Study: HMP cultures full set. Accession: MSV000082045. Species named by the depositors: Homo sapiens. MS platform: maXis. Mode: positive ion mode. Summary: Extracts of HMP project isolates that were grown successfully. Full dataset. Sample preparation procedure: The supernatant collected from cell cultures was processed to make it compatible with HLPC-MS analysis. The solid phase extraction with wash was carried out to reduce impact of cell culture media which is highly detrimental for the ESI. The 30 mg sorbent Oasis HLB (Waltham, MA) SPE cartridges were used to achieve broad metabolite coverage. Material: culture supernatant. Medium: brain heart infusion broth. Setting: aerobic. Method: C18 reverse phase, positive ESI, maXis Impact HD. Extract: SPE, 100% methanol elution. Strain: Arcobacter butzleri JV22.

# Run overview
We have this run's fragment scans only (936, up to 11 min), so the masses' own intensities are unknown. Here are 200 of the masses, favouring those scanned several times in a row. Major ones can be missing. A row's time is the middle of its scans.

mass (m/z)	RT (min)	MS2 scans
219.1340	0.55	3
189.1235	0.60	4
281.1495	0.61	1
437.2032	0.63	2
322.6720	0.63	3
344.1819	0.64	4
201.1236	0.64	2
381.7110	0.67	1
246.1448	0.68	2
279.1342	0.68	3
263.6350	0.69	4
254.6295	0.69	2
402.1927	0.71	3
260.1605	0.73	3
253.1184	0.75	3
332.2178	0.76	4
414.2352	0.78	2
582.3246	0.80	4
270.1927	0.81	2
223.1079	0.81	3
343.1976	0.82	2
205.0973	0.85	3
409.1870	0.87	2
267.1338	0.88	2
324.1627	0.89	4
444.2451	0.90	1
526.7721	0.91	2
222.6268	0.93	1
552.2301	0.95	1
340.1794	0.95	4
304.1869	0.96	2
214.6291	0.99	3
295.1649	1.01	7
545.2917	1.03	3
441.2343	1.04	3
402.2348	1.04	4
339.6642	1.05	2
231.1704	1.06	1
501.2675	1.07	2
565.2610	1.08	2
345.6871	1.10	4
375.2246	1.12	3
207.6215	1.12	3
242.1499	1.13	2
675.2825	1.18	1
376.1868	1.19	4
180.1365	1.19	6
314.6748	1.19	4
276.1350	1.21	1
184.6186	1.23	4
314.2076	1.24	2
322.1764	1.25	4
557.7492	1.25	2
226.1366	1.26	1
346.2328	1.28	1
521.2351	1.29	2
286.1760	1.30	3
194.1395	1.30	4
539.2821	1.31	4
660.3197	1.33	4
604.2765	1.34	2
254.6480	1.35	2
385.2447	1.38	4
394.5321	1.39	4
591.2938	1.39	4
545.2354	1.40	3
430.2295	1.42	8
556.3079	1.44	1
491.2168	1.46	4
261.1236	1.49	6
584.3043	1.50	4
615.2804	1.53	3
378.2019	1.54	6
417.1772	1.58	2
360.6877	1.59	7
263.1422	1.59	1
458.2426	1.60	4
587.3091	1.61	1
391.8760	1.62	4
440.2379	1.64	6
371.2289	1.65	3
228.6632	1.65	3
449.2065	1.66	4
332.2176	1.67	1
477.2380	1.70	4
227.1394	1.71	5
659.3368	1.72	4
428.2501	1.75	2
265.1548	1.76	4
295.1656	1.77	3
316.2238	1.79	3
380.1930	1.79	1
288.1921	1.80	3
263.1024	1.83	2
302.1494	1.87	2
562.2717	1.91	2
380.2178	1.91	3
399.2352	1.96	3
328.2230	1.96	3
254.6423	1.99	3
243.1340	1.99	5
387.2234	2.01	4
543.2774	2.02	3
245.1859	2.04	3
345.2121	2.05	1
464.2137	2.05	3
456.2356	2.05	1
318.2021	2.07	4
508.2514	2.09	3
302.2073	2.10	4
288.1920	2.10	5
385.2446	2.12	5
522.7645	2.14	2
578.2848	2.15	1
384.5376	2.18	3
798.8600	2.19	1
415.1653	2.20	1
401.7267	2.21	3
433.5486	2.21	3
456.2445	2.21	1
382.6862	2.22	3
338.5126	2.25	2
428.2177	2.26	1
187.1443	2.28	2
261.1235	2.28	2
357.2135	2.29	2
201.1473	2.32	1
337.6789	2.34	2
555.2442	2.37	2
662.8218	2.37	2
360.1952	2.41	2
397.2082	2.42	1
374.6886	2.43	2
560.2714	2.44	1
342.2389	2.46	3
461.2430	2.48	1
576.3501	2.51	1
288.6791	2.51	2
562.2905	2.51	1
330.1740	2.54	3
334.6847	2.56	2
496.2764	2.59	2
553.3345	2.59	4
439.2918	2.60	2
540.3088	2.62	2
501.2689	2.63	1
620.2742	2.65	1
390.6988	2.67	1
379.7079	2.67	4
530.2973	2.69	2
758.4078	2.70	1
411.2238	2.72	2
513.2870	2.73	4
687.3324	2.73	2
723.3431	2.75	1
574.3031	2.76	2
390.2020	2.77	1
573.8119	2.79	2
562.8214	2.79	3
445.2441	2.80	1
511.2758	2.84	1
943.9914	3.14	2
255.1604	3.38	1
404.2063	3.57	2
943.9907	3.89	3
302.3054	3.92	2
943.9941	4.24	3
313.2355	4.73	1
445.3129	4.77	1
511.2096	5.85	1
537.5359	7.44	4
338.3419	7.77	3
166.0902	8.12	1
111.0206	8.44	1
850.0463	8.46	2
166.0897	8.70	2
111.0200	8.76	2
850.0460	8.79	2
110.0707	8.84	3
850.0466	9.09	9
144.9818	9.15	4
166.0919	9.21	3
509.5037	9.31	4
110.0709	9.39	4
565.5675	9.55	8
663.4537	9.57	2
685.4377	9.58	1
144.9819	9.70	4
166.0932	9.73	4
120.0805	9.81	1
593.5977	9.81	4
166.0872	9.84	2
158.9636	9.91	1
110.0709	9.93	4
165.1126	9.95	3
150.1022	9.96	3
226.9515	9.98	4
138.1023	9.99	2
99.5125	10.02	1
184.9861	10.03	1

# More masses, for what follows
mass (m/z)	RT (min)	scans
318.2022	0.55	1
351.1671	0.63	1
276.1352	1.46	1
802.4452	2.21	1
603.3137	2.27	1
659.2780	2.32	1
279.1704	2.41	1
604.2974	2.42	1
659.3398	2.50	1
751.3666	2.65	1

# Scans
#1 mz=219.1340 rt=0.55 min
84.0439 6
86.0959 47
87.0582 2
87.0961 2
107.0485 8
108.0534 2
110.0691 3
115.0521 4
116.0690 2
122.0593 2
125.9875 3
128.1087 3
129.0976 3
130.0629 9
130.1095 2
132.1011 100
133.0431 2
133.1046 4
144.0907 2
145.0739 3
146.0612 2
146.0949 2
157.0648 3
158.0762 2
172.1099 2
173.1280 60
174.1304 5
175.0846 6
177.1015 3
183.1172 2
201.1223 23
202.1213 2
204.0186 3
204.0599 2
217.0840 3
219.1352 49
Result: C9H18N2O4, [M+H]+: Serylleucine or an isomer (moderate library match). CC(C)CC(NC(=O)C(N)CO)C(=O)O. Belongs to Organic acids and derivatives / Carboxylic acids and derivatives.

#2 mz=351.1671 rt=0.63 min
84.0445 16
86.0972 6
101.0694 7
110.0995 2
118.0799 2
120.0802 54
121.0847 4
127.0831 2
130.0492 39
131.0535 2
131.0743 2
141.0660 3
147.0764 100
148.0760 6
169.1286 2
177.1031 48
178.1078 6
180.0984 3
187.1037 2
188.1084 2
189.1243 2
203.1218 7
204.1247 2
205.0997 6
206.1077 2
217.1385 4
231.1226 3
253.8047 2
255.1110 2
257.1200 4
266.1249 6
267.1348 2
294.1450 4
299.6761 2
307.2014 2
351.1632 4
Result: Fragment formulas: 147.0764 C5H11N2O3+, 120.0802 C8H10N+. [M+H]+ of C16H22N4O5; probably Gly-Phe-Gln, NCC(=O)NC(Cc1ccccc1)C(=O)NC(CCC(N)=O)C(=O)O or a near isomer. (p = 0.74) Class: Carboxylic acids and derivatives.

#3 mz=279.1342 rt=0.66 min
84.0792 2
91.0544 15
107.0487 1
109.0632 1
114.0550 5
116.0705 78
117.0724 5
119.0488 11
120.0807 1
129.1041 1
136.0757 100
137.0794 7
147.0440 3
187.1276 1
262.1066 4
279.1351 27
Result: C14H18N2O4, seen as [M+H]+. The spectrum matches tyrosyl-proline, NC(Cc1ccc(O)cc1)C(=O)N1CCCC1C(=O)O (MSI level 2). Isomers are not excluded. Belongs to Organic acids and derivatives / Carboxylic acids and derivatives.

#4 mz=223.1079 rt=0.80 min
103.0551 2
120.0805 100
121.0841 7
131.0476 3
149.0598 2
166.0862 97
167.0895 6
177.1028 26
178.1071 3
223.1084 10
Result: Assigned ions: 177.1028 C10H13N2O+, 166.0862 C9H12NO2+, 149.0598 C9H9O2+, 120.0805 C8H10N+, 103.0551 C8H7+. Glycyl-L-phenylalanine, C11H14N2O3, [M+H]+, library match (level 2). SMILES NCC(=O)NC(Cc1ccccc1)C(=O)O No standard was run, so an isomer is possible.

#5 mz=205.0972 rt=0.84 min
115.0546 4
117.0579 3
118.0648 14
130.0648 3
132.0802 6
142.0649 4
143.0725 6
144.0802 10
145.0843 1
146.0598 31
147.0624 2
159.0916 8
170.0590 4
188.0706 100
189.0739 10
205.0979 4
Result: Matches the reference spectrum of Tryptophan. Formula C11H12N2O2, ion [M+H]+, structure NC(Cc1c[nH]c2ccccc12)C(=O)O. Alternative with the same formula: O=C(O)CNCc1c[nH]c2ccccc12. (Organoheterocyclic compounds / Indoles and derivatives)

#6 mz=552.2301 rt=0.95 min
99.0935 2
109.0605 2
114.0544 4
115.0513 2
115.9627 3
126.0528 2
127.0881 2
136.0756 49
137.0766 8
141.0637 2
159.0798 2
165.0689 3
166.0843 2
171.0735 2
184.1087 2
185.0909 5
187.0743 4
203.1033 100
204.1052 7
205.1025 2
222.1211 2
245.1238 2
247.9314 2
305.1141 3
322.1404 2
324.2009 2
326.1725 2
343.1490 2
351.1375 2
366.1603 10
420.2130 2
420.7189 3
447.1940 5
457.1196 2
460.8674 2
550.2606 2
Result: [M+H]+ of C24H33N5O10; a weak lead is CC(NC(=O)C(N)CC(=O)O)C(=O)NC(Cc1ccc(O)cc1)C(=O)N1CCCC1C(=O)NC(CO)C(=O)O or something close to it. (p = 0.52) Class: Polypeptides.

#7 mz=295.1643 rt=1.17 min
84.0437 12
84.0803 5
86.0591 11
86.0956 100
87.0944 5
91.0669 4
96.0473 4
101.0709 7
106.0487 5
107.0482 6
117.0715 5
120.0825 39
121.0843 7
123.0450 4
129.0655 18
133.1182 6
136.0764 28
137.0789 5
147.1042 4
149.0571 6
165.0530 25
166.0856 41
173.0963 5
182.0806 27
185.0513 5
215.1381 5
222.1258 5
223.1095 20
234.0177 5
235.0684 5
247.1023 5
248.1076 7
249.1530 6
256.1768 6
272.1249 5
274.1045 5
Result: [M+H]+ of C15H22N2O4; probably H-Leu-Tyr-OH, CC(C)CC(N)C(=O)NC(Cc1ccc(O)cc1)C(=O)O or a near isomer. (p = 0.76). Class: Carboxylic acids and derivatives.
Candidates for C15H22N2O4 [M+H]+, with the chance of each: 0.32 H-Leu-Tyr-OH, CC(C)CC(N)C(=O)NC(Cc1ccc(O)cc1)C(=O)O; 0.11 Ile-Tyr, CCC(C)C(N)C(=O)NC(Cc1ccc(O)cc1)C(=O)O; 0.57 something else

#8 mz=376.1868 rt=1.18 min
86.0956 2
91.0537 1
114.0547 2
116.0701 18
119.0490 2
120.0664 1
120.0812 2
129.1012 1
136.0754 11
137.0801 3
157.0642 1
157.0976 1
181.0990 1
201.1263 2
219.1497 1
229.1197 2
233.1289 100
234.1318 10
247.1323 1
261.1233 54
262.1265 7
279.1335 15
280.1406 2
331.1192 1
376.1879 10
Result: Fragment formulas: 279.1335 C14H19N2O4+, 261.1233 C14H17N2O3+, 233.1289 C13H17N2O2+, 116.0701 C5H10NO2+. [M+H]+ of C19H25N3O5; probably Pro-Tyr-Pro, O=C(NC(Cc1ccc(O)cc1)C(=O)N1CCCC1C(=O)O)C1CCCN1 or a near isomer. (p = 0.74)

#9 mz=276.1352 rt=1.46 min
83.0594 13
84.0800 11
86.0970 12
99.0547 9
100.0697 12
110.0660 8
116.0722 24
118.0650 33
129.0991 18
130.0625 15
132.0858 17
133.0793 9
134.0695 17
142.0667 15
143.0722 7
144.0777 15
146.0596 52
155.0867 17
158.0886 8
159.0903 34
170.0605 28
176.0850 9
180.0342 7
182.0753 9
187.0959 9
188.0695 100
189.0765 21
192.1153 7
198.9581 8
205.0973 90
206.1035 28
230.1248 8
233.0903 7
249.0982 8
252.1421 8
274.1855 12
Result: [M+H]+ of C14H17N3O3; a weak lead is Alanyl-tryptophan, CC(N)C(=O)NC(Cc1c[nH]c2ccccc12)C(=O)O or something close to it. (p = 0.55) Class: Carboxylic acids and derivatives.

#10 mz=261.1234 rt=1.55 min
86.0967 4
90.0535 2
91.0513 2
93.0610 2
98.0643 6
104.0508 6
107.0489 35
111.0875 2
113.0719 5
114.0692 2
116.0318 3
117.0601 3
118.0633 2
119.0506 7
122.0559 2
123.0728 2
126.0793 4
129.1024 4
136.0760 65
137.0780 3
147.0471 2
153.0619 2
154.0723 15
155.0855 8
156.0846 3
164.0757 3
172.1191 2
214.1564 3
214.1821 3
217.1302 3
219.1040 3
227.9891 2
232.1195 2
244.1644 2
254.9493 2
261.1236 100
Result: C14H16N2O3, [M+H]+: cyclo(tyrosyl-prolyl) or an isomer (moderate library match). C1(O)=NC(Cc2ccc(O)cc2)C(=O)N2CCCC12. Compound class: Carboxylic acids and derivatives.

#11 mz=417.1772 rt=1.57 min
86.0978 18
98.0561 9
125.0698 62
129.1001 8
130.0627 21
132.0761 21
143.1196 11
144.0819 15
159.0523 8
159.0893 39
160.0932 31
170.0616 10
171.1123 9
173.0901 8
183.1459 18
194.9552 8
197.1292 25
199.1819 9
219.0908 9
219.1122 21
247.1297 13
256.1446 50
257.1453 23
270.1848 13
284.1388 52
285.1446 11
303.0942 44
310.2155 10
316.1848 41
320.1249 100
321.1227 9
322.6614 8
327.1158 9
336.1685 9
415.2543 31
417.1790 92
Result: [M+H]+ of C20H24N4O6; probably O=C(O)CC(NC(=O)C(Cc1c[nH]c2ccccc12)NC(=O)C1CCCN1)C(=O)O or a near isomer. (p = 0.75)

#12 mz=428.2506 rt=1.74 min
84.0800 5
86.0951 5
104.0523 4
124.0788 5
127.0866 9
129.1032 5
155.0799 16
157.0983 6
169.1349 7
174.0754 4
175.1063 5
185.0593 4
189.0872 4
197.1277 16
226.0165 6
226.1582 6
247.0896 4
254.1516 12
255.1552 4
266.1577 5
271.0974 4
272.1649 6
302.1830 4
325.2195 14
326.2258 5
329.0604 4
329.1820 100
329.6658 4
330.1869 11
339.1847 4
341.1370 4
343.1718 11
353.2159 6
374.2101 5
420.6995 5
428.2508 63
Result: [M+H]+ of C19H33N5O6; probably CC(C)C(N)C(=O)N1CCCC1C(=O)NCC(=O)NC(C(=O)NCC(=O)O)C(C)C or a near isomer. (p = 0.73) Class: Polypeptides.

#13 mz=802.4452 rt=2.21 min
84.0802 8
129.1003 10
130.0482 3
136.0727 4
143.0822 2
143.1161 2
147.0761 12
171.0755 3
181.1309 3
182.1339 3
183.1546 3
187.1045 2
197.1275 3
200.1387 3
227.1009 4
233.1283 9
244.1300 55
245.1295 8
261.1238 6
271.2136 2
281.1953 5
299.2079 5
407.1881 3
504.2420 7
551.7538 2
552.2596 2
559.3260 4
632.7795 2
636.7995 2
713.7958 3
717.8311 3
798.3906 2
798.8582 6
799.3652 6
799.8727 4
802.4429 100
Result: [M+H]+ of C38H59N9O10; a weak lead is CC(NC(=O)C(N)CCCCN)C(=O)NC(C(=O)N1CCCC1C(=O)NC(Cc1ccc(O)cc1)C(=O)N1CCCC1C(=O)NC(CCC(N)=O)C(=O)O)C(C)C or something close to it. (p = 0.53)

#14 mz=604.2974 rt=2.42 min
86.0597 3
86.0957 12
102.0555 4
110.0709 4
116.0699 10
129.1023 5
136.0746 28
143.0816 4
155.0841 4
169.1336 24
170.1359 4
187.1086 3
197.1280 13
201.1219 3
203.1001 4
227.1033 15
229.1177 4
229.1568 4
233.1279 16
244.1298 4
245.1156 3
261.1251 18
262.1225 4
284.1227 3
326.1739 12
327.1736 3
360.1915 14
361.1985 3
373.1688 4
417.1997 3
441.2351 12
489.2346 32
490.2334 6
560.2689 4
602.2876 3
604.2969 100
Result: [M+H]+ of C29H41N5O9; a weak lead is beta-casochemotide-1, CC(C)C(NC(=O)C1CCCN1C(=O)C(N)Cc1ccc(O)cc1)C(=O)NC(CCC(=O)O)C(=O)N1CCCC1C(=O)O or something close to it. (p = 0.70) Class: Polypeptides.

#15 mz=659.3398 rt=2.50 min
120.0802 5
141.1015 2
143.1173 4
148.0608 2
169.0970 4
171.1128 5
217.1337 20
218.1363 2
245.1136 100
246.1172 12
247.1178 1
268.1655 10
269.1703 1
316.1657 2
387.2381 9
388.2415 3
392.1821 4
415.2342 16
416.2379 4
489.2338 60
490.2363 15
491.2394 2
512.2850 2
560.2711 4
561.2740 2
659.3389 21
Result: Fragment formulas: 560.2711 C27H38N5O8+, 268.1655 C13H22N3O3+, 217.1337 C13H17N2O+, 171.1128 C8H15N2O2+, 143.1173 C7H15N2O+, 120.0802 C8H10N+. [M+H]+ of C32H46N6O9; probably CC(NC(=O)C(N)C(C)C)C(=O)N1CCCC1C(=O)NC(Cc1ccccc1)C(=O)N1CCCC1C(=O)NC(CCC(=O)O)C(=O)O or a near isomer. (p = 0.79) Class: Carboxylic acids and derivatives.

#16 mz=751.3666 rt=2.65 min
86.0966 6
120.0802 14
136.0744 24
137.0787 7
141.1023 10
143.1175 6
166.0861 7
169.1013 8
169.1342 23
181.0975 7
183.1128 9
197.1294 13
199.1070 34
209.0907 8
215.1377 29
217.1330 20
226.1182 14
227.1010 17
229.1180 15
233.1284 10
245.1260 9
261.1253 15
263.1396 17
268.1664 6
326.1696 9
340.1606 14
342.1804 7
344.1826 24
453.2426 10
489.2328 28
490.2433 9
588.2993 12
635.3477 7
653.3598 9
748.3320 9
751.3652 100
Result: Fragments: 217.1330 C13H17N2O+, 215.1377 C10H19N2O3+, 199.1070 C9H15N2O3+, 169.1342 C9H17N2O+. [M+H]+ of C38H50N6O10; a weak lead is CC(C)C(NC(=O)C1CCCN1C(=O)C(N)Cc1ccc(O)cc1)C(=O)NC(CCC(=O)O)C(=O)N1CCCC1C(=O)NC(Cc1ccccc1)C(=O)O or something close to it. (p = 0.52). Class: Carboxylic acids and derivatives.
Candidates for C38H50N6O10 [M+H]+, with the chance of each: 0.33 CC(C)C(NC(=O)C1CCCN1C(=O)C(N)Cc1ccc(O)cc1)C(=O)NC(CCC(=O)O)C(=O)N1CCCC1C(=O)NC(Cc1ccccc1)C(=O)O; 0.16 CC(C)C(NC(=O)C(N)Cc1ccc(O)cc1)C(=O)N1CCCC1C(=O)NC(CCC(=O)O)C(=O)N1CCCC1C(=O)NC(Cc1ccccc1)C(=O)O; 0.51 something else

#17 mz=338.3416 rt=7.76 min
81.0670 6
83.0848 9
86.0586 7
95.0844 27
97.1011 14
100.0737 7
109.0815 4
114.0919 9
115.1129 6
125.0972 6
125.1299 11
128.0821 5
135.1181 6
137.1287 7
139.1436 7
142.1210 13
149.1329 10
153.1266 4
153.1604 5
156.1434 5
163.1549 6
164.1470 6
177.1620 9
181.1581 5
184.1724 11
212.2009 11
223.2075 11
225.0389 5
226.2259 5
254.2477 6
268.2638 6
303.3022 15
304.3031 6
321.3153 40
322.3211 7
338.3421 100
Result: Losses from the precursor: NH3 to 321.3153. A weak lead: FA 22:1 amide, C22H43NO, [M+H]+.

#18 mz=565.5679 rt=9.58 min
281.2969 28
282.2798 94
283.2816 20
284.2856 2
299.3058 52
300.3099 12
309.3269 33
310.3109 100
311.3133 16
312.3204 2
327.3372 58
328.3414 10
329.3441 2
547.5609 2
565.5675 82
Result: Assigned ions: 327.3372 C20H43N2O+, 310.3109 C20H40NO+, 299.3058 C18H39N2O+, 282.2798 C18H36NO+. [M+H]+ of C36H72N2O2; probably N-[2-(hexadecanoylamino)ethyl]octadecanamide, CCCCCCCCCCCCCCCCCC(=O)NCCNC(=O)CCCCCCCCCCCCCCC or a near isomer. (p = 0.73) Class: Fatty Acyls.

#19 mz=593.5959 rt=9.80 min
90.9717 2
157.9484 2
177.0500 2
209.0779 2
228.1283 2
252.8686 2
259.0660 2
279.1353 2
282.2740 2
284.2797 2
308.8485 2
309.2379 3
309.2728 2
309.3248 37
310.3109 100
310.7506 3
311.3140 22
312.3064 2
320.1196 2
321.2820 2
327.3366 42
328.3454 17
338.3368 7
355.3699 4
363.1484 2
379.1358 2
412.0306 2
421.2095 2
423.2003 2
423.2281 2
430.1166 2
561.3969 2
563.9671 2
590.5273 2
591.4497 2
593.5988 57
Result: [M+H]+ of C38H76N2O2; probably CCCCCCCCCCCCCCCCCC(=O)NCCNC(=O)CCCCCCCCCCCCCCCCC or a near isomer. (p = 0.73) Class: Fatty Acyls.

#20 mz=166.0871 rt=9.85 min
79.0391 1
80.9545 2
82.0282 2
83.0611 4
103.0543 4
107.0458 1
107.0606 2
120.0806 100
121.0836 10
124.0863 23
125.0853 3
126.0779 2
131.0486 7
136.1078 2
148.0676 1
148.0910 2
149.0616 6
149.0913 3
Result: Losses from the precursor: CH2O2 to 120.0806. Fragments: 131.0486 C9H7O+, 120.0806 C8H10N+. Likely Phenylalanine, NC(Cc1ccccc1)C(=O)O (C9H11NO2, [M+H]+). (p = 0.90). Class: Carboxylic acids and derivatives.
Candidates for C9H11NO2 [M+H]+, with the chance of each: 0.90 Phenylalanine, NC(Cc1ccccc1)C(=O)O; 0.10 something else

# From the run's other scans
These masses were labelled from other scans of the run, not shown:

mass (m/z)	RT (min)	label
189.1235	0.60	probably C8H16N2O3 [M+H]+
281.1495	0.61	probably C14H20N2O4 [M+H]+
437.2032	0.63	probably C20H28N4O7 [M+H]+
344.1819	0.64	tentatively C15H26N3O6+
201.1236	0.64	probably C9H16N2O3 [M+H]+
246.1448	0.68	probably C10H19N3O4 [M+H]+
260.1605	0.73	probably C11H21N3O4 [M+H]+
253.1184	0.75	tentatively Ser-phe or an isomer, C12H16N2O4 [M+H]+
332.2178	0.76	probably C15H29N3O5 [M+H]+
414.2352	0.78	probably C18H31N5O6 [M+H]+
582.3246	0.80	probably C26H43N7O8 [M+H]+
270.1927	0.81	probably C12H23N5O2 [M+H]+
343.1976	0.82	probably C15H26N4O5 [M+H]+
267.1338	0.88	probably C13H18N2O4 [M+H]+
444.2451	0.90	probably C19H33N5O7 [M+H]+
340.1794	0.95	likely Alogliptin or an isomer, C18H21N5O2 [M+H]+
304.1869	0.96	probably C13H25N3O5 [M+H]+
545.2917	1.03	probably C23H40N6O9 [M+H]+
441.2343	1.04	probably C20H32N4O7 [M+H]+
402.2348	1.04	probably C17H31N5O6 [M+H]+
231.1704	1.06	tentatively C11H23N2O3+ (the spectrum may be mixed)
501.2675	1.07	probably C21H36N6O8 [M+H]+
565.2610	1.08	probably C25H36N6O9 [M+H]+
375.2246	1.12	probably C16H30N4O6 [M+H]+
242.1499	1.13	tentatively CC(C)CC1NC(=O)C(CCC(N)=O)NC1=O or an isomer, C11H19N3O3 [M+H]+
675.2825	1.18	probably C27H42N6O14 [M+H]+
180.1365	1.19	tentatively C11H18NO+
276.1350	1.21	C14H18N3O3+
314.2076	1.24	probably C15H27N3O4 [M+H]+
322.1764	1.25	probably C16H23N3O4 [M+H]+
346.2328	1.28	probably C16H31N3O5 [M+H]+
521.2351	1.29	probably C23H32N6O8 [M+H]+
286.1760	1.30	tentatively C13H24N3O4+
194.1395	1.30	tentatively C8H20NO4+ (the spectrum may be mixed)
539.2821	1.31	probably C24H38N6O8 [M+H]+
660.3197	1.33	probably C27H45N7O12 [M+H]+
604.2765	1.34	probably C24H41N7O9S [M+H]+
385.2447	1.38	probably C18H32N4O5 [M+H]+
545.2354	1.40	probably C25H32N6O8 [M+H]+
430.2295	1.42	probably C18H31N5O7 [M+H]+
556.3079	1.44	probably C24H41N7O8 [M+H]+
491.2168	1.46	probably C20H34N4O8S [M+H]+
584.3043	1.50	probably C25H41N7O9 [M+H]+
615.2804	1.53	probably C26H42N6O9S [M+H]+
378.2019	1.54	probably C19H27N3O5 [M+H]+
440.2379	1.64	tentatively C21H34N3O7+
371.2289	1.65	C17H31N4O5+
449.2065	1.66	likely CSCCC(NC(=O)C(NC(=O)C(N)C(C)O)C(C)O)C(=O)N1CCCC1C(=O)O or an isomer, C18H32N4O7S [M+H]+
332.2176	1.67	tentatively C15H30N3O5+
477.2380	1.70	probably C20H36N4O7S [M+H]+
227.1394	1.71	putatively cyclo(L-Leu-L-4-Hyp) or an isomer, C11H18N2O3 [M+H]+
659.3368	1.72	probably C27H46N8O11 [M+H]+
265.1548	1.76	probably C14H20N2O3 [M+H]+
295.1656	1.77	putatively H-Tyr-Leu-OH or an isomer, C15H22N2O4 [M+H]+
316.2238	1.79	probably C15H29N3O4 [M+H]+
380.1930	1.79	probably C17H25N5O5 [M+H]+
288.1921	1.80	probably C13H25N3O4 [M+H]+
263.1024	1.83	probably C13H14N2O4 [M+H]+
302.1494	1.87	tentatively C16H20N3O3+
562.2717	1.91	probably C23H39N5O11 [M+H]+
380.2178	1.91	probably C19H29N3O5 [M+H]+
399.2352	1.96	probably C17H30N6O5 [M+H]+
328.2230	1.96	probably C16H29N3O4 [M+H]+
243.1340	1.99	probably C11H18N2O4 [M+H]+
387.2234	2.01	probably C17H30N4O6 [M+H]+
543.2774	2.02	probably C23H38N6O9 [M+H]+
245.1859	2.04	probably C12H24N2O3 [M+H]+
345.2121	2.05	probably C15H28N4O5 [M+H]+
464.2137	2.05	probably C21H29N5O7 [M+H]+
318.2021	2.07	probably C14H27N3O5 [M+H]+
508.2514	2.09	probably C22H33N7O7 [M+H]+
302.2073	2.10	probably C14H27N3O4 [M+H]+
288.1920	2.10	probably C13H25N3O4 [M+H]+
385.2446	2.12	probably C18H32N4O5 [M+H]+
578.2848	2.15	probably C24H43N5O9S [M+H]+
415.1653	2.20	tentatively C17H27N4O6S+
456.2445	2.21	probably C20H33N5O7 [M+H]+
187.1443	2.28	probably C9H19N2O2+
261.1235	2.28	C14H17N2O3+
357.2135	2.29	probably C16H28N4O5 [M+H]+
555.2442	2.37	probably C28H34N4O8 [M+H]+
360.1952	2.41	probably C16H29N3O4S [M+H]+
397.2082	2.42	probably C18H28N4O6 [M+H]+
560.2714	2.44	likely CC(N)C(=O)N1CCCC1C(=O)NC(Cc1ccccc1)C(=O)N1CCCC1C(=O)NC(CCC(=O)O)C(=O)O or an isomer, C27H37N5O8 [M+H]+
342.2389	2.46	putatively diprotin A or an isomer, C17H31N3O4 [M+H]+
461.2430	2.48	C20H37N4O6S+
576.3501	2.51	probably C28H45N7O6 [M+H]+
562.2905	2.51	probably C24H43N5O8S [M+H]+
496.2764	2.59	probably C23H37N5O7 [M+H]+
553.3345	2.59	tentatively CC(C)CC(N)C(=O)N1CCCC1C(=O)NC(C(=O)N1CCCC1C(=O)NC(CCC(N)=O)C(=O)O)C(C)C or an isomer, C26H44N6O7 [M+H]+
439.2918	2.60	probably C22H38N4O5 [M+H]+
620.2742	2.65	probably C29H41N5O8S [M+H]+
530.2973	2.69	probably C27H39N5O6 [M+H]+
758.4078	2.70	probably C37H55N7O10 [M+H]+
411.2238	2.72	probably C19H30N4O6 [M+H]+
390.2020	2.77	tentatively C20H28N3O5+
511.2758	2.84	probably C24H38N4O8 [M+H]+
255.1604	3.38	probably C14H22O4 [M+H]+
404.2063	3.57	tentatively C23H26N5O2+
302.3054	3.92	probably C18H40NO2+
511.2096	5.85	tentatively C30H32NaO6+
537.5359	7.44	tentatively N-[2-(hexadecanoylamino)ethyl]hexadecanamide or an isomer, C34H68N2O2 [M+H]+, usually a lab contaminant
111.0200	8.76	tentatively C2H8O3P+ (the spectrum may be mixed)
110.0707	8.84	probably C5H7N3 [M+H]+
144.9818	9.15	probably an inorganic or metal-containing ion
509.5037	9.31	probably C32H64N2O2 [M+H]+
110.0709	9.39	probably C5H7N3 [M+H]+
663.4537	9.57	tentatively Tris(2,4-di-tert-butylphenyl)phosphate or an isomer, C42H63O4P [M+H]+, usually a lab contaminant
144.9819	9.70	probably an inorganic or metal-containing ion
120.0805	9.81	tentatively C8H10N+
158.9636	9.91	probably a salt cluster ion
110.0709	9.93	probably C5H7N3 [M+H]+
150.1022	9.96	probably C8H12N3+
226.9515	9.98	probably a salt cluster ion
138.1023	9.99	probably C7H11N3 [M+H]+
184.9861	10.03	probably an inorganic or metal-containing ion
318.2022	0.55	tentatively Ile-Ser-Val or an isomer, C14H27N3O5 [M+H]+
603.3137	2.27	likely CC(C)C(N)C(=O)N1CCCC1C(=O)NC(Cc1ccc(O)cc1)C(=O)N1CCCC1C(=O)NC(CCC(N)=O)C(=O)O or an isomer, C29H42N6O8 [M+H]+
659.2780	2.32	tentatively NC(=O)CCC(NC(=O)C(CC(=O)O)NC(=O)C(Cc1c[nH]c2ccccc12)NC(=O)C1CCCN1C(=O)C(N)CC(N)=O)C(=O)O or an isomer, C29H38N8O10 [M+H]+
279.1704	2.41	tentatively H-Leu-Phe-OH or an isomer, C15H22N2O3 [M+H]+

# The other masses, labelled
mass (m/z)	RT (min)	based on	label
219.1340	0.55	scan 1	tentatively Serylleucine or an isomer, C9H18N2O4 [M+H]+
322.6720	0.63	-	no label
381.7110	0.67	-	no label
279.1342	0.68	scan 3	putatively tyrosyl-proline, C14H18N2O4 [M+H]+
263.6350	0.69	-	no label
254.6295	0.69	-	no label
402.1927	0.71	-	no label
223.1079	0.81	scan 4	putatively Glycyl-L-phenylalanine, C11H14N2O3 [M+H]+
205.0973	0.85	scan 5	putatively Tryptophan or an isomer, C11H12N2O2 [M+H]+
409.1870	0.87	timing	probably [2M+H]+ of the molecule that gives 205.0973 (putatively Tryptophan or an isomer)
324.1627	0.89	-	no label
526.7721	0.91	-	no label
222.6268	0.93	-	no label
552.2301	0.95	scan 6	tentatively CC(NC(=O)C(N)CC(=O)O)C(=O)NC(Cc1ccc(O)cc1)C(=O)N1CCCC1C(=O)NC(CO)C(=O)O or an isomer, C24H33N5O10 [M+H]+
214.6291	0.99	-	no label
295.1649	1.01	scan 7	likely H-Leu-Tyr-OH or an isomer, C15H22N2O4 [M+H]+
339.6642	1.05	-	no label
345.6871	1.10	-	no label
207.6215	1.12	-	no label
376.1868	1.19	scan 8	likely Pro-Tyr-Pro or an isomer, C19H25N3O5 [M+H]+
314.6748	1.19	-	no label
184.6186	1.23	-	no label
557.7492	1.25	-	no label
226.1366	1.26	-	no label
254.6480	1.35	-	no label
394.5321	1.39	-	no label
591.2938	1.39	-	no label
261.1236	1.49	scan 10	tentatively cyclo(tyrosyl-prolyl) or an isomer, C14H16N2O3 [M+H]+
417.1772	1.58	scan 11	likely O=C(O)CC(NC(=O)C(Cc1c[nH]c2ccccc12)NC(=O)C1CCCN1)C(=O)O or an isomer, C20H24N4O6 [M+H]+
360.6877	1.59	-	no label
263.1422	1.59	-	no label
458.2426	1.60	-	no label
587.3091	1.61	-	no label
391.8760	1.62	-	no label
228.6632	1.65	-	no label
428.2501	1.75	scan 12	likely CC(C)C(N)C(=O)N1CCCC1C(=O)NCC(=O)NC(C(=O)NCC(=O)O)C(C)C or an isomer, C19H33N5O6 [M+H]+
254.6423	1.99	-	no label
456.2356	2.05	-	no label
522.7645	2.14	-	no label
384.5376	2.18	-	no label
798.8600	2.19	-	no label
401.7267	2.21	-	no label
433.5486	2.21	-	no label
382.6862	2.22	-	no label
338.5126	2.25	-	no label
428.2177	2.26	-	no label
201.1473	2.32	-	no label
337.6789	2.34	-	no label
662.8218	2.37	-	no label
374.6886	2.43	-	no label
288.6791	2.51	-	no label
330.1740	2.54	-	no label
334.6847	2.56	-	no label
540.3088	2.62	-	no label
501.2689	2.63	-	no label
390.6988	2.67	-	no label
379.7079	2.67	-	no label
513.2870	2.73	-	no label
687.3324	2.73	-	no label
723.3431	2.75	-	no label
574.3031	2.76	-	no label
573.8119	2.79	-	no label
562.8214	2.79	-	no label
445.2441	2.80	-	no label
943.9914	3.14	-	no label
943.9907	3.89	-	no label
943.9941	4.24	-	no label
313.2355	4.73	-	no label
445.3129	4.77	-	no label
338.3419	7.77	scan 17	tentatively FA 22:1 amide, C22H43NO [M+H]+, usually a lab contaminant
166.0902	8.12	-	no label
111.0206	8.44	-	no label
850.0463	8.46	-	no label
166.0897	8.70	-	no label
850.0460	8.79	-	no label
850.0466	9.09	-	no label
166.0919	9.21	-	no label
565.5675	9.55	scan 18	likely N-[2-(hexadecanoylamino)ethyl]octadecanamide or an isomer, C36H72N2O2 [M+H]+, usually a lab contaminant
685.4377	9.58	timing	probably [M+Na]+ of the molecule that gives 663.4537 (tentatively Tris(2,4-di-tert-butylphenyl)phosphate or an isomer), usually a lab contaminant
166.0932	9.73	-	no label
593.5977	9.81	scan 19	likely CCCCCCCCCCCCCCCCCC(=O)NCCNC(=O)CCCCCCCCCCCCCCCCC or an isomer, C38H76N2O2 [M+H]+, usually a lab contaminant
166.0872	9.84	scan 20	likely Phenylalanine, C9H11NO2 [M+H]+
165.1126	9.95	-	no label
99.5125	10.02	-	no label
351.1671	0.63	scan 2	likely Gly-Phe-Gln or an isomer, C16H22N4O5 [M+H]+
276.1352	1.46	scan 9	tentatively Alanyl-tryptophan or an isomer, C14H17N3O3 [M+H]+
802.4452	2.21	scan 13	tentatively CC(NC(=O)C(N)CCCCN)C(=O)NC(C(=O)N1CCCC1C(=O)NC(Cc1ccc(O)cc1)C(=O)N1CCCC1C(=O)NC(CCC(N)=O)C(=O)O)C(C)C or an isomer, C38H59N9O10 [M+H]+
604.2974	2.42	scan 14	tentatively beta-casochemotide-1 or an isomer, C29H41N5O9 [M+H]+
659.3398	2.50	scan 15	likely CC(NC(=O)C(N)C(C)C)C(=O)N1CCCC1C(=O)NC(Cc1ccccc1)C(=O)N1CCCC1C(=O)NC(CCC(=O)O)C(=O)O or an isomer, C32H46N6O9 [M+H]+
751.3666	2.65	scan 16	tentatively CC(C)C(NC(=O)C1CCCN1C(=O)C(N)Cc1ccc(O)cc1)C(=O)NC(CCC(=O)O)C(=O)N1CCCC1C(=O)NC(Cc1ccccc1)C(=O)O or an isomer, C38H50N6O10 [M+H]+

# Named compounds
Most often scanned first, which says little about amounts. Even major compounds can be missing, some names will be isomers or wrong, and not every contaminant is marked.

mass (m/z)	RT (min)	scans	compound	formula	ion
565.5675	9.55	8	likely N-[2-(hexadecanoylamino)ethyl]octadecanamide or an isomer, usually a lab contaminant	C36H72N2O2	[M+H]+
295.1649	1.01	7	likely H-Leu-Tyr-OH or an isomer	C15H22N2O4	[M+H]+
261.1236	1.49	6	tentatively cyclo(tyrosyl-prolyl) or an isomer	C14H16N2O3	[M+H]+
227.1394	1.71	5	putatively cyclo(L-Leu-L-4-Hyp) or an isomer	C11H18N2O3	[M+H]+
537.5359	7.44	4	tentatively N-[2-(hexadecanoylamino)ethyl]hexadecanamide or an isomer, usually a lab contaminant	C34H68N2O2	[M+H]+
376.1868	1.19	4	likely Pro-Tyr-Pro or an isomer	C19H25N3O5	[M+H]+
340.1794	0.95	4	likely Alogliptin or an isomer	C18H21N5O2	[M+H]+
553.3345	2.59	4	tentatively CC(C)CC(N)C(=O)N1CCCC1C(=O)NC(C(=O)N1CCCC1C(=O)NC(CCC(N)=O)C(=O)O)C(C)C or an isomer	C26H44N6O7	[M+H]+
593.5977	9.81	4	likely CCCCCCCCCCCCCCCCCC(=O)NCCNC(=O)CCCCCCCCCCCCCCCCC or an isomer, usually a lab contaminant	C38H76N2O2	[M+H]+
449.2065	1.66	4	likely CSCCC(NC(=O)C(NC(=O)C(N)C(C)O)C(C)O)C(=O)N1CCCC1C(=O)O or an isomer	C18H32N4O7S	[M+H]+
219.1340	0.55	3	tentatively Serylleucine or an isomer	C9H18N2O4	[M+H]+
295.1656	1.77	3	putatively H-Tyr-Leu-OH or an isomer	C15H22N2O4	[M+H]+
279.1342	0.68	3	putatively tyrosyl-proline	C14H18N2O4	[M+H]+
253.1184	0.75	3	tentatively Ser-phe or an isomer	C12H16N2O4	[M+H]+
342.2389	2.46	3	putatively diprotin A or an isomer	C17H31N3O4	[M+H]+
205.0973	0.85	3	putatively Tryptophan or an isomer	C11H12N2O2	[M+H]+
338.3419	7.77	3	tentatively FA 22:1 amide, usually a lab contaminant	C22H43NO	[M+H]+
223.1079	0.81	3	putatively Glycyl-L-phenylalanine	C11H14N2O3	[M+H]+
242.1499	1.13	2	tentatively CC(C)CC1NC(=O)C(CCC(N)=O)NC1=O or an isomer	C11H19N3O3	[M+H]+
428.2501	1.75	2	likely CC(C)C(N)C(=O)N1CCCC1C(=O)NCC(=O)NC(C(=O)NCC(=O)O)C(C)C or an isomer	C19H33N5O6	[M+H]+
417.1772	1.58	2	likely O=C(O)CC(NC(=O)C(Cc1c[nH]c2ccccc12)NC(=O)C1CCCN1)C(=O)O or an isomer	C20H24N4O6	[M+H]+
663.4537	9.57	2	tentatively Tris(2,4-di-tert-butylphenyl)phosphate or an isomer, usually a lab contaminant	C42H63O4P	[M+H]+
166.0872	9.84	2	likely Phenylalanine	C9H11NO2	[M+H]+
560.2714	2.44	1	likely CC(N)C(=O)N1CCCC1C(=O)NC(Cc1ccccc1)C(=O)N1CCCC1C(=O)NC(CCC(=O)O)C(=O)O or an isomer	C27H37N5O8	[M+H]+
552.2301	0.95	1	tentatively CC(NC(=O)C(N)CC(=O)O)C(=O)NC(Cc1ccc(O)cc1)C(=O)N1CCCC1C(=O)NC(CO)C(=O)O or an isomer	C24H33N5O10	[M+H]+
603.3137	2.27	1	likely CC(C)C(N)C(=O)N1CCCC1C(=O)NC(Cc1ccc(O)cc1)C(=O)N1CCCC1C(=O)NC(CCC(N)=O)C(=O)O or an isomer	C29H42N6O8	[M+H]+
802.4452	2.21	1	tentatively CC(NC(=O)C(N)CCCCN)C(=O)NC(C(=O)N1CCCC1C(=O)NC(Cc1ccc(O)cc1)C(=O)N1CCCC1C(=O)NC(CCC(N)=O)C(=O)O)C(C)C or an isomer	C38H59N9O10	[M+H]+
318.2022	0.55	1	tentatively Ile-Ser-Val or an isomer	C14H27N3O5	[M+H]+
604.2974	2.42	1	tentatively beta-casochemotide-1 or an isomer	C29H41N5O9	[M+H]+
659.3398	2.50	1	likely CC(NC(=O)C(N)C(C)C)C(=O)N1CCCC1C(=O)NC(Cc1ccccc1)C(=O)N1CCCC1C(=O)NC(CCC(=O)O)C(=O)O or an isomer	C32H46N6O9	[M+H]+
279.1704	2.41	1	tentatively H-Leu-Phe-OH or an isomer	C15H22N2O3	[M+H]+
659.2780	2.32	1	tentatively NC(=O)CCC(NC(=O)C(CC(=O)O)NC(=O)C(Cc1c[nH]c2ccccc12)NC(=O)C1CCCN1C(=O)C(N)CC(N)=O)C(=O)O or an isomer	C29H38N8O10	[M+H]+
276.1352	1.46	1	tentatively Alanyl-tryptophan or an isomer	C14H17N3O3	[M+H]+
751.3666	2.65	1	tentatively CC(C)C(NC(=O)C1CCCN1C(=O)C(N)Cc1ccc(O)cc1)C(=O)NC(CCC(=O)O)C(=O)N1CCCC1C(=O)NC(Cc1ccccc1)C(=O)O or an isomer	C38H50N6O10	[M+H]+
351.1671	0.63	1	likely Gly-Phe-Gln or an isomer	C16H22N4O5	[M+H]+